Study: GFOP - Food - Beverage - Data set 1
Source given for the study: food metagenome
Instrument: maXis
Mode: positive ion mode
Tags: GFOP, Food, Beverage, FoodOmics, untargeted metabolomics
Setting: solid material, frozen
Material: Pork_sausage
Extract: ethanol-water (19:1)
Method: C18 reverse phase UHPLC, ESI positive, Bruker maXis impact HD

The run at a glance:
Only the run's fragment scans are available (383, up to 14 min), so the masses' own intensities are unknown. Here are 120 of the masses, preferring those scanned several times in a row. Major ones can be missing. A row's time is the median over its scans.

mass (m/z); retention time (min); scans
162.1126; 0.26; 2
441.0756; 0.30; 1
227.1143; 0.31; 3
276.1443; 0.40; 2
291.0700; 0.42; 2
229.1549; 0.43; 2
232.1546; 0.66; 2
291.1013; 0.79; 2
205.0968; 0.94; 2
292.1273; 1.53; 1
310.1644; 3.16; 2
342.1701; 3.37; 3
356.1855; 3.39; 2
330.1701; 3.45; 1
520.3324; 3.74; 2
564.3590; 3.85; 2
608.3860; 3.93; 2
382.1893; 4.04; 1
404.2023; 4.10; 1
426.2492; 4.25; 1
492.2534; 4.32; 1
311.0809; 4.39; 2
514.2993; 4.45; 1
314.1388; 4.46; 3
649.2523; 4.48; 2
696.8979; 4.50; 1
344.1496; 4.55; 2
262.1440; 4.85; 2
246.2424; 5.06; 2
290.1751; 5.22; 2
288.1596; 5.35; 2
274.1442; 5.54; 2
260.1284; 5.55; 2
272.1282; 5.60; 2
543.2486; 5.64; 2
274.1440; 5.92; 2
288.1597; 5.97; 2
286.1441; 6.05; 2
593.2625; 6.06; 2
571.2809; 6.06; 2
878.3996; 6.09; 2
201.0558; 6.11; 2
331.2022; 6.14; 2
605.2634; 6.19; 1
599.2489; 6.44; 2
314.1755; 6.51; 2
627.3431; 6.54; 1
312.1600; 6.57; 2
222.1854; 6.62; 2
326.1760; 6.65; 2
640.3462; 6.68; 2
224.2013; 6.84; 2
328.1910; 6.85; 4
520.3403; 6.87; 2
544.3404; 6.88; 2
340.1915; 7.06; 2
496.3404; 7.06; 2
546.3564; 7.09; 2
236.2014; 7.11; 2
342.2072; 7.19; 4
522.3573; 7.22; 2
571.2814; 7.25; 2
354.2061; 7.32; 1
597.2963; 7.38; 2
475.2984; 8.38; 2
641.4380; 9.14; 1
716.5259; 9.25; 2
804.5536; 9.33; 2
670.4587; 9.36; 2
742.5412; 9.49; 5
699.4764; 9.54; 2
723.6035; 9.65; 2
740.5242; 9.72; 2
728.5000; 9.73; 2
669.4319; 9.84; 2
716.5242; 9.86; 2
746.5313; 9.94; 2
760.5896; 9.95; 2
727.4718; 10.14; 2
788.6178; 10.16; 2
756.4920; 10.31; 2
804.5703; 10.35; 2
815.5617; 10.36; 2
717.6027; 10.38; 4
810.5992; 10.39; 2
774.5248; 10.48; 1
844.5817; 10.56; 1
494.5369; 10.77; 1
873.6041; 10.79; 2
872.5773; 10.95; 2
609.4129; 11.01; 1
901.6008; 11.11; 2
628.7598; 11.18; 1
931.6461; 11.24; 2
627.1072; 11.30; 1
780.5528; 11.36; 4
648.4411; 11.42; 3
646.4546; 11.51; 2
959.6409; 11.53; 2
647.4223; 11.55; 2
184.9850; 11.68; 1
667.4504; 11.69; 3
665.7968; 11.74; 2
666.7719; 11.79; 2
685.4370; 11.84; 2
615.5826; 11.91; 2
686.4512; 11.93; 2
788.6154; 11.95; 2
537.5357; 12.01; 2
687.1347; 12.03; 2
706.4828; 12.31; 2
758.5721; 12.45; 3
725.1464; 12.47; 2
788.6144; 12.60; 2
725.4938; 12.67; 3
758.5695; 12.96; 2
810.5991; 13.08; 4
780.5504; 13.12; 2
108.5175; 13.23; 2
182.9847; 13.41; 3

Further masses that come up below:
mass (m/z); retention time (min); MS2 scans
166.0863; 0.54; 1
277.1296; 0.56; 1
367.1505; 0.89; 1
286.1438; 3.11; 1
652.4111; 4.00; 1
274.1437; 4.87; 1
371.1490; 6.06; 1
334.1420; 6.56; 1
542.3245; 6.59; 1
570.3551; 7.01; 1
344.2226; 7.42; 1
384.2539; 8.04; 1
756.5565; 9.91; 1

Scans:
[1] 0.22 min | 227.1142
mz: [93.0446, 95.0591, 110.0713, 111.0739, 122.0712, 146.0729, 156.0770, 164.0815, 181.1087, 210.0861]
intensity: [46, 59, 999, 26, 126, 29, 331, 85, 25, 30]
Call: Level 2: Carnosine | C9H14N4O3 | [M+H]+ | NCCC(O)=NC(Cc1cnc[nH]1)C(=O)O Isomers are not excluded. Compound class: Peptidomimetics.

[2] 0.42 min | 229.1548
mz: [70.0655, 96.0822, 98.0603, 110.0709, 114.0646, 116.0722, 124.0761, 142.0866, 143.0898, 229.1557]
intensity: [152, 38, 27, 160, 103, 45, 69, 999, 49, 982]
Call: [M]+ of C11H21N2O3, probably Tmap, CC(C(=O)N1CCCC1C(=O)[O-])[N+](C)(C)C.
Candidates for C11H20N2O3 [M]+, with the chance of each:
0.76 Tmap, CC(C(=O)N1CCCC1C(=O)[O-])[N+](C)(C)C
0.24 other

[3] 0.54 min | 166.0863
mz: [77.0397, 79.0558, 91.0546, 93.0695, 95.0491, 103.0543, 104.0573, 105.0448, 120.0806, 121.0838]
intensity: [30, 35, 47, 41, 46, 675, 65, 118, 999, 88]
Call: Fragments: 120.0806 C8H10N+, 103.0543 C8H7+, 95.0491 C6H7O+, 91.0546 C7H7+. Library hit: Phenylalanine; C9H11NO2; [M+H]+; NC(Cc1ccccc1)C(=O)O. A positional isomer or stereoisomer could give the same spectrum. Belongs to Carboxylic acids and derivatives.

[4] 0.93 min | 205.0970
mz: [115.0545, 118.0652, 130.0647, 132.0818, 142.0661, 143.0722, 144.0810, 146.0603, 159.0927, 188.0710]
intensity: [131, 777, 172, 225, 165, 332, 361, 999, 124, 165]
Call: Neutral formula C11H12N2O2 ([M+H]+); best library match Tryptophan, SMILES NC(Cc1c[nH]c2ccccc12)C(=O)O. Compound class: Organoheterocyclic compounds / Indoles and derivatives.

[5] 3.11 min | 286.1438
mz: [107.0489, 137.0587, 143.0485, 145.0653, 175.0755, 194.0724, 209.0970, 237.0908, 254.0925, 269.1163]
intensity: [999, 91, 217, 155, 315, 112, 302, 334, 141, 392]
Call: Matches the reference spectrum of Coclaurine. Formula C17H19NO3, ion [M+H]+, structure COc1cc2c(cc1O)C(Cc1ccc(O)cc1)NCC2. Compound class: Isoquinolines and derivatives.

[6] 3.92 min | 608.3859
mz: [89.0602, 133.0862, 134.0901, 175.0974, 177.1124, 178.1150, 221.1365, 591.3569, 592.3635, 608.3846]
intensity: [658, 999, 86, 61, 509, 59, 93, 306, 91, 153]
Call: Assigned ions: 133.0862 C6H13O3+, 89.0602 C4H9O2+. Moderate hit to HO-PEG13-OH, OCCOCCOCCOCCOCCOCCOCCOCCOCCOCCOCCOCCOCCO; C26H54O14 as [M+NH4]+. The formula is firmer than the structure.

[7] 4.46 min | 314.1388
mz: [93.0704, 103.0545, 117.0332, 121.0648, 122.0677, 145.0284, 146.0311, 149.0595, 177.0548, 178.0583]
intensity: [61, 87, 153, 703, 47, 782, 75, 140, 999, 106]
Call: [M+H]+ of feruloyltyramine (C18H19NO4); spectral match. COc1cc(C=CC(=O)NCCc2ccc(O)cc2)ccc1O. Compound class: Benzenoids > Phenols.

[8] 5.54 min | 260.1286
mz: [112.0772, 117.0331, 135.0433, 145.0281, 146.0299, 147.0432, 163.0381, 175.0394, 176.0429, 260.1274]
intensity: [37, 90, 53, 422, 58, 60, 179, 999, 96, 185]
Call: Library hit: Ilepcimide; C15H17NO3; [M+H]+; O=C(C=Cc1ccc2c(c1)OCO2)N1CCCCC1. Compound class: Cinnamic acids and derivatives.

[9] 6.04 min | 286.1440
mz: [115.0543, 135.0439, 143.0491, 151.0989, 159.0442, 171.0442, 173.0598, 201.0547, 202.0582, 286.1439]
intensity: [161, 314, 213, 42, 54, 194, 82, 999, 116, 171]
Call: [M+H]+, C17H19NO3, O=C(C=CC=Cc1ccc2c(c1)OCO2)N1CCCCC1, Piperine [level 2]. Class: Alkaloids and derivatives.

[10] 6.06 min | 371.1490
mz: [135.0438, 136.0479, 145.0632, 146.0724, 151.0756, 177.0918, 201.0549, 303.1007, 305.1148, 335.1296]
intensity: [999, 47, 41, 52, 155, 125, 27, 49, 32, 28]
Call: Tentatively Kusunokinin, COc1ccc(CC2COC(=O)C2Cc2ccc3c(c2)OCO3)cc1OC (C21H22O6, [M+H]+). Class: Furanoid lignans.
Candidates for C21H22O6 [M+H]+, with the chance of each:
0.68 Kusunokinin, COc1ccc(CC2COC(=O)C2Cc2ccc3c(c2)OCO3)cc1OC
0.04 COc1ccc(CC2COC(=O)C2Cc2cccc3c2OCO3)cc1OC
0.28 other

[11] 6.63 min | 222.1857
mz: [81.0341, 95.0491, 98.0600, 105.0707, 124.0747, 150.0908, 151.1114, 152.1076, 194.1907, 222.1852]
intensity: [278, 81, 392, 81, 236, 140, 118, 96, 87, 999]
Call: Mass differences fit CO to 194.1907. Assigned ions: 98.0600 C5H8NO+, 81.0341 C5H5O+. Likely the lipid FA 10:2 amide of pyrrolidine (C14H23NO, [M+H]+).

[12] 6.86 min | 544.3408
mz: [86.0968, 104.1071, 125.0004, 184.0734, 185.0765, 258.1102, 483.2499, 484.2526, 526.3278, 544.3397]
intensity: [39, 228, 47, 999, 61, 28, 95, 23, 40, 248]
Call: lysophosphatidylcholine; LPC 20:4; C28H50NO7P; [M+H]+.

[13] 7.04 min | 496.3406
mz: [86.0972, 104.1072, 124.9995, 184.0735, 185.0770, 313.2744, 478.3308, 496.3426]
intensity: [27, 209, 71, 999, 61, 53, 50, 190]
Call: [M+H]+ of LPC 16:0, C24H50NO7P (rule-based lipid annotation). The spectrum gives chain length, not branching or attachment site.

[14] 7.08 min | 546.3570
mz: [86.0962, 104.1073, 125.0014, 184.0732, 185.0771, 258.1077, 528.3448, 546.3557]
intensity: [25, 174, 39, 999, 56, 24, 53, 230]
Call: Assigned product ions: 528.3448 C28H51NO6P+, 184.0732 C5H15NO4P+, 104.1073 C5H14NO+. lysophosphatidylcholine; LPC 20:3; C28H52NO7P; [M+H]+. The chain is known only by its carbons and double bonds.

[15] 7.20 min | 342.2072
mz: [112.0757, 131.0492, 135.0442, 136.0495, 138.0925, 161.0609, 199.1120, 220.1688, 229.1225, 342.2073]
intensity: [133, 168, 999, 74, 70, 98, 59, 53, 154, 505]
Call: Pipernonaline, C21H27NO3, [M+H]+, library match (level 2). SMILES O=C(C=CCCCCC=Cc1ccc2c(c1)OCO2)N1CCCCC1 Isomers are not excluded. Belongs to Organoheterocyclic compounds / Benzodioxoles.

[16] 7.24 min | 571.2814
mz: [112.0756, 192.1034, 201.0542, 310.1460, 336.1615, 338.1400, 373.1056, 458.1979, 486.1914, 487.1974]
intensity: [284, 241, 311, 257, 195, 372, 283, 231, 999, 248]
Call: Fragment formulas: 486.1914 C29H28NO6+, 458.1979 C28H28NO5+, 373.1056 C23H17O5+, 338.1400 C20H20NO4+, 201.0542 C12H9O3+, 112.0756 C6H10NO+. [M+H]+ of C34H38N2O6; a weak lead is O=C(C1C=CC(c2ccc3c(c2)OCO3)C(C=Cc2ccc3c(c2)OCO3)C1C(=O)N1CCCCC1)N1CCCCC1 or something close to it. Class: Benzodioxoles.
Candidates for C34H38N2O6 [M+H]+, with the chance of each:
0.29 O=C(C1C=CC(c2ccc3c(c2)OCO3)C(C=Cc2ccc3c(c2)OCO3)C1C(=O)N1CCCCC1)N1CCCCC1
0.13 O=C(C1C=CC(c2ccc3c(c2)OCO3)C(C(=O)N2CCCCC2)C1C=Cc1ccc2c(c1)OCO2)N1CCCCC1
0.05 Pipercyclobutanamide A(rel), O=C(C=CC1C(C=Cc2ccc3c(c2)OCO3)C(C(=O)N2CCCCC2)C1c1ccc2c(c1)OCO2)N1CCCCC1
0.05 O=C(C=CC1C(c2ccc3c(c2)OCO3)C=CC(C(=O)N2CCCCC2)C1c1ccc2c(c1)OCO2)N1CCCCC1
0.03 O=C(C1C(C=Cc2ccc3c(c2)OCO3)C(C=Cc2ccc3c(c2)OCO3)C1C(=O)N1CCCCC1)N1CCCCC1
0.45 other

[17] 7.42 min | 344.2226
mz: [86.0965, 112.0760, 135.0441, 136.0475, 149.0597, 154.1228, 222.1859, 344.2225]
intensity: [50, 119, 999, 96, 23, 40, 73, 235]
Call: Assigned ions: 222.1859 C14H24NO+, 135.0441 C8H7O2+, 112.0760 C6H10NO+, 86.0965 C5H12N+. Putatively Piperolein B (C21H29NO3, [M+H]+): O=C(CCCCCCC=Cc1ccc2c(c1)OCO2)N1CCCCC1. Compound class: Benzodioxoles.

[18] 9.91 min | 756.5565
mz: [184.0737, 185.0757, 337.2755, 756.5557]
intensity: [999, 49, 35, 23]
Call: Lipid: PC 34:3 (C42H78NO8P, [M+H]+). Sum composition; the individual chains are not resolved.

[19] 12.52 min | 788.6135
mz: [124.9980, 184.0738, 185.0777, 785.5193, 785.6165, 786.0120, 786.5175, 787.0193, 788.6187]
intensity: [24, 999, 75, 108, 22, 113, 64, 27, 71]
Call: phosphatidylcholine; PC 36:1; C44H86NO8P; [M+H]+.

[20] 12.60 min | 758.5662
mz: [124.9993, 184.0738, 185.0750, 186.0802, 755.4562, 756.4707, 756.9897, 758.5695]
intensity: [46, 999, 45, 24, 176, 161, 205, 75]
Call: PC 34:2, C42H80NO8P, [M+H]+; phosphatidylcholine by its class-specific fragments. Sum composition; the individual chains are not resolved.

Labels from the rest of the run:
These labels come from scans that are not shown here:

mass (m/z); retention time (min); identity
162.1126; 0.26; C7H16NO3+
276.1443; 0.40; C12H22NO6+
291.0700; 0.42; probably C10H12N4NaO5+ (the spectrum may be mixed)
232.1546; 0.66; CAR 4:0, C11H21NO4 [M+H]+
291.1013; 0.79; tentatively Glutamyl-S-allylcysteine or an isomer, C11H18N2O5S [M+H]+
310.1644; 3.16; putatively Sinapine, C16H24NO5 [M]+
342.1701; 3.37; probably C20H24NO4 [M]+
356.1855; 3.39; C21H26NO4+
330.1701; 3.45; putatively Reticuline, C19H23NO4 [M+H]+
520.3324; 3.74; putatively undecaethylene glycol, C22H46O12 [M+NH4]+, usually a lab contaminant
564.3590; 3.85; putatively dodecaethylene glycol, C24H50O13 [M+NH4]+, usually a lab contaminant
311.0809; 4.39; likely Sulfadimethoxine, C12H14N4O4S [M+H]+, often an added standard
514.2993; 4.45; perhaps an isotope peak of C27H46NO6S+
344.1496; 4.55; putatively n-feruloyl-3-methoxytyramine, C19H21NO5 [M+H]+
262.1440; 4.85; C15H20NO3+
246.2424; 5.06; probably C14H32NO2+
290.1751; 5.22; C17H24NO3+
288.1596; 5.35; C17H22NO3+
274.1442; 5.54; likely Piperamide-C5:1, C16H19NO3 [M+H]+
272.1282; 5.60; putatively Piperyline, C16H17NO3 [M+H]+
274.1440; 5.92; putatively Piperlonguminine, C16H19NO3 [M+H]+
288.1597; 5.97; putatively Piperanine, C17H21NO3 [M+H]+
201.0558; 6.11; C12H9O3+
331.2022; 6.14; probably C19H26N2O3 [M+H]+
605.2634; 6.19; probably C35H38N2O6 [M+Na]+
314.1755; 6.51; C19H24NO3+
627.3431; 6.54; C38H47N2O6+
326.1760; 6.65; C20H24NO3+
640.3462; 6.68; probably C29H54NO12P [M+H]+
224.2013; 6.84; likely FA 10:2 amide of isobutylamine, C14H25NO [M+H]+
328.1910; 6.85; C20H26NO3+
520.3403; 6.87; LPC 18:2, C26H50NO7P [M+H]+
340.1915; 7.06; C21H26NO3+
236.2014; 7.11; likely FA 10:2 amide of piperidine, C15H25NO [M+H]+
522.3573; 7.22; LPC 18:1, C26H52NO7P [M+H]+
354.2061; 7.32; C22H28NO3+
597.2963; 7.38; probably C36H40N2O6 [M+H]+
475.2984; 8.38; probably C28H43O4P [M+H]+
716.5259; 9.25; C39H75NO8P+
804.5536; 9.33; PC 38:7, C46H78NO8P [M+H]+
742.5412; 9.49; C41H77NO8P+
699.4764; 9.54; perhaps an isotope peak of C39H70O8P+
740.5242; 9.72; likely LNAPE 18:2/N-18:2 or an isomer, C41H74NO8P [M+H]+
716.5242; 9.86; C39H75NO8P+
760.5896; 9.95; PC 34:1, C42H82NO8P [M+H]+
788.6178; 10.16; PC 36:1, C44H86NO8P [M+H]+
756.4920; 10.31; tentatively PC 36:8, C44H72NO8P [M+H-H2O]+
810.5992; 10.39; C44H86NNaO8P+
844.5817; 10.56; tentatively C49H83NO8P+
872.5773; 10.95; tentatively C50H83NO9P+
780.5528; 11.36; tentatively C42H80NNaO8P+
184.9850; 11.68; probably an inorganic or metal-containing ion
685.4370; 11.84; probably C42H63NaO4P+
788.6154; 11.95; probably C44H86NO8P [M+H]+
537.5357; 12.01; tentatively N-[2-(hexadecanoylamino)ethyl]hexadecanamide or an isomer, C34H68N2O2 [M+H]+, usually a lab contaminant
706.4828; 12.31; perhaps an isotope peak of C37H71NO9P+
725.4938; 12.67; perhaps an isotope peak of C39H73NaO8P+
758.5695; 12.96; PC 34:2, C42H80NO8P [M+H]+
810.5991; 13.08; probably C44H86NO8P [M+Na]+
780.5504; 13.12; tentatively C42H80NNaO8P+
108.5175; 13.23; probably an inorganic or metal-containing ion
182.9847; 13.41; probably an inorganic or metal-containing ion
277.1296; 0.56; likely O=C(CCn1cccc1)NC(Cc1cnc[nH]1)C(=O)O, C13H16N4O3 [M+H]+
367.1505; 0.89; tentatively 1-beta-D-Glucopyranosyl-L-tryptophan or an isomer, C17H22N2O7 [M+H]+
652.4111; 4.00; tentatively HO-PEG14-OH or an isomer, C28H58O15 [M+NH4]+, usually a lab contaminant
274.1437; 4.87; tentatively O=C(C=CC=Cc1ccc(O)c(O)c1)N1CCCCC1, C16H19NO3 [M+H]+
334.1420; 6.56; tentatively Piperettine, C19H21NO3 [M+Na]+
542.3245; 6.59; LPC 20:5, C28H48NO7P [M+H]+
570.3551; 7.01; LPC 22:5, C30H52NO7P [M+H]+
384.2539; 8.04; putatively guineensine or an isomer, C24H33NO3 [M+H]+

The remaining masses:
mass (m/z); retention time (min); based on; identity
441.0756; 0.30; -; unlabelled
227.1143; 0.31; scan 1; putatively Carnosine, C9H14N4O3 [M+H]+
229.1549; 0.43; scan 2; likely Tmap, C11H21N2O3 [M]+
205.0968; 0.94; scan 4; putatively Tryptophan, C11H12N2O2 [M+H]+
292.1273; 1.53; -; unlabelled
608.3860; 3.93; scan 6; tentatively HO-PEG13-OH or an isomer, C26H54O14 [M+NH4]+, usually a lab contaminant
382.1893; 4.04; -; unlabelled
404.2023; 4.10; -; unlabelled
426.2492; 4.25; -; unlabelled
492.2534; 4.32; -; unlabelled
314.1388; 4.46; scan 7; putatively feruloyltyramine, C18H19NO4 [M+H]+
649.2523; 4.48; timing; probably [2M+Na]+ of the molecule that gives 314.1388 (putatively feruloyltyramine)
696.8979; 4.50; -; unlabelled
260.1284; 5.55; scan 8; putatively Ilepcimide, C15H17NO3 [M+H]+
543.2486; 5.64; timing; probably [2M+H]+ of the molecule that gives 272.1282 (putatively Piperyline)
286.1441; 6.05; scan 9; putatively Piperine, C17H19NO3 [M+H]+
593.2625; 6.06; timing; probably [2M+Na]+ of the molecule that gives 286.1441 (putatively Piperine)
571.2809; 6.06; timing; probably [2M+H]+ of the molecule that gives 286.1441 (putatively Piperine)
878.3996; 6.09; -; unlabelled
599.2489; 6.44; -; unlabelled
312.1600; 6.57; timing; probably [M+H]+ of the molecule that gives 334.1420 (tentatively Piperettine)
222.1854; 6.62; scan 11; likely FA 10:2 amide of pyrrolidine, C14H23NO [M+H]+
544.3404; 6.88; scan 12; LPC 20:4, C28H50NO7P [M+H]+
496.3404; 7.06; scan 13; LPC 16:0, C24H50NO7P [M+H]+
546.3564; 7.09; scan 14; LPC 20:3, C28H52NO7P [M+H]+
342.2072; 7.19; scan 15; putatively Pipernonaline, C21H27NO3 [M+H]+
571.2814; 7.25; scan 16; tentatively O=C(C1C=CC(c2ccc3c(c2)OCO3)C(C=Cc2ccc3c(c2)OCO3)C1C(=O)N1CCCCC1)N1CCCCC1 or an isomer, C34H38N2O6 [M+H]+
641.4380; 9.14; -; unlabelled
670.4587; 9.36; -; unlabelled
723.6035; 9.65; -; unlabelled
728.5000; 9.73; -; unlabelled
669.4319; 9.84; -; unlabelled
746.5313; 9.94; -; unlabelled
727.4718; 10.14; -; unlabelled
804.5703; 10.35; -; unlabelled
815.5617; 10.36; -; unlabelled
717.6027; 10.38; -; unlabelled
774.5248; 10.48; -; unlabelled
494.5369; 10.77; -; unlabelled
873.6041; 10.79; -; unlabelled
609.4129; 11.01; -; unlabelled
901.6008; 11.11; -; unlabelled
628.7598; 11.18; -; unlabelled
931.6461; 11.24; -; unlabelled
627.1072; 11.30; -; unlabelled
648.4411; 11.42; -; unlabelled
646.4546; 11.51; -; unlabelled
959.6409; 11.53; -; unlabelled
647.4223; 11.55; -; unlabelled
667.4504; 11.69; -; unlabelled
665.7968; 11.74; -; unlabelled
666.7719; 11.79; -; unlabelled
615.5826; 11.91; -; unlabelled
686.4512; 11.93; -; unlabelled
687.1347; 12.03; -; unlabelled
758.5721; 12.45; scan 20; PC 34:2, C42H80NO8P [M+H]+
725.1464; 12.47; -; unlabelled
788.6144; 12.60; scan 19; PC 36:1, C44H86NO8P [M+H]+
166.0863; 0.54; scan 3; putatively Phenylalanine, C9H11NO2 [M+H]+
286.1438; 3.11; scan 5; putatively Coclaurine, C17H19NO3 [M+H]+
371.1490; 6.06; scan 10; tentatively Kusunokinin, C21H22O6 [M+H]+
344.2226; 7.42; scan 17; putatively Piperolein B, C21H29NO3 [M+H]+
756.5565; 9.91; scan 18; PC 34:3, C42H78NO8P [M+H]+

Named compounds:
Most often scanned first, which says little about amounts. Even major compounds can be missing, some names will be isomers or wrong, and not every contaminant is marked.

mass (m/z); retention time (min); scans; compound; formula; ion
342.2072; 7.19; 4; putatively Pipernonaline; C21H27NO3; [M+H]+
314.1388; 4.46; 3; putatively feruloyltyramine; C18H19NO4; [M+H]+
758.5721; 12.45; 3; PC 34:2; C42H80NO8P; [M+H]+
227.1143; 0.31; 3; putatively Carnosine; C9H14N4O3; [M+H]+
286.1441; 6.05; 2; putatively Piperine; C17H19NO3; [M+H]+
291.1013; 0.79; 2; tentatively Glutamyl-S-allylcysteine or an isomer; C11H18N2O5S; [M+H]+
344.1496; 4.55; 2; putatively n-feruloyl-3-methoxytyramine; C19H21NO5; [M+H]+
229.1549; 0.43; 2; likely Tmap; C11H21N2O3; [M]+
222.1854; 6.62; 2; likely FA 10:2 amide of pyrrolidine; C14H23NO; [M+H]+
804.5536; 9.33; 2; PC 38:7; C46H78NO8P; [M+H]+
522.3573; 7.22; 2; LPC 18:1; C26H52NO7P; [M+H]+
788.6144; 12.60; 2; PC 36:1; C44H86NO8P; [M+H]+
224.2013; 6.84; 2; likely FA 10:2 amide of isobutylamine; C14H25NO; [M+H]+
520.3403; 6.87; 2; LPC 18:2; C26H50NO7P; [M+H]+
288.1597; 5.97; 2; putatively Piperanine; C17H21NO3; [M+H]+
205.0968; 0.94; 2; putatively Tryptophan; C11H12N2O2; [M+H]+
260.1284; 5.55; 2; putatively Ilepcimide; C15H17NO3; [M+H]+
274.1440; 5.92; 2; putatively Piperlonguminine; C16H19NO3; [M+H]+
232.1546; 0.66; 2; CAR 4:0; C11H21NO4; [M+H]+
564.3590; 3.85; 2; putatively dodecaethylene glycol, usually a lab contaminant; C24H50O13; [M+NH4]+
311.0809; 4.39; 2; likely Sulfadimethoxine, often an added standard; C12H14N4O4S; [M+H]+
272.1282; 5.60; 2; putatively Piperyline; C16H17NO3; [M+H]+
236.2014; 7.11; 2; likely FA 10:2 amide of piperidine; C15H25NO; [M+H]+
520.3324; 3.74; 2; putatively undecaethylene glycol, usually a lab contaminant; C22H46O12; [M+NH4]+
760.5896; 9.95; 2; PC 34:1; C42H82NO8P; [M+H]+
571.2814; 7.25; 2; tentatively O=C(C1C=CC(c2ccc3c(c2)OCO3)C(C=Cc2ccc3c(c2)OCO3)C1C(=O)N1CCCCC1)N1CCCCC1 or an isomer; C34H38N2O6; [M+H]+
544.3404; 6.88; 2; LPC 20:4; C28H50NO7P; [M+H]+
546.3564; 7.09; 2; LPC 20:3; C28H52NO7P; [M+H]+
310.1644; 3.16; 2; putatively Sinapine; C16H24NO5; [M]+
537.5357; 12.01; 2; tentatively N-[2-(hexadecanoylamino)ethyl]hexadecanamide or an isomer, usually a lab contaminant; C34H68N2O2; [M+H]+
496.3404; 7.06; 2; LPC 16:0; C24H50NO7P; [M+H]+
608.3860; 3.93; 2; tentatively HO-PEG13-OH or an isomer, usually a lab contaminant; C26H54O14; [M+NH4]+
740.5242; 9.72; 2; likely LNAPE 18:2/N-18:2 or an isomer; C41H74NO8P; [M+H]+
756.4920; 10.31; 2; tentatively PC 36:8; C44H72NO8P; [M+H-H2O]+
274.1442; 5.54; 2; likely Piperamide-C5:1; C16H19NO3; [M+H]+
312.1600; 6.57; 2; tentatively Piperettine; C19H21NO3; probably [M+H]+
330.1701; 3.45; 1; putatively Reticuline; C19H23NO4; [M+H]+
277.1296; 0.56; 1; likely O=C(CCn1cccc1)NC(Cc1cnc[nH]1)C(=O)O; C13H16N4O3; [M+H]+
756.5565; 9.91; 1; PC 34:3; C42H78NO8P; [M+H]+
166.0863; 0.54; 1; putatively Phenylalanine; C9H11NO2; [M+H]+
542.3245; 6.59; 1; LPC 20:5; C28H48NO7P; [M+H]+
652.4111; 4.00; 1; tentatively HO-PEG14-OH or an isomer, usually a lab contaminant; C28H58O15; [M+NH4]+
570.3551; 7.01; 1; LPC 22:5; C30H52NO7P; [M+H]+
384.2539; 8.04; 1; putatively guineensine or an isomer; C24H33NO3; [M+H]+
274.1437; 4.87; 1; tentatively O=C(C=CC=Cc1ccc(O)c(O)c1)N1CCCCC1; C16H19NO3; [M+H]+
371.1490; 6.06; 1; tentatively Kusunokinin; C21H22O6; [M+H]+
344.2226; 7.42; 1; putatively Piperolein B; C21H29NO3; [M+H]+
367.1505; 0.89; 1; tentatively 1-beta-D-Glucopyranosyl-L-tryptophan or an isomer; C17H22N2O7; [M+H]+
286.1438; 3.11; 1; putatively Coclaurine; C17H19NO3; [M+H]+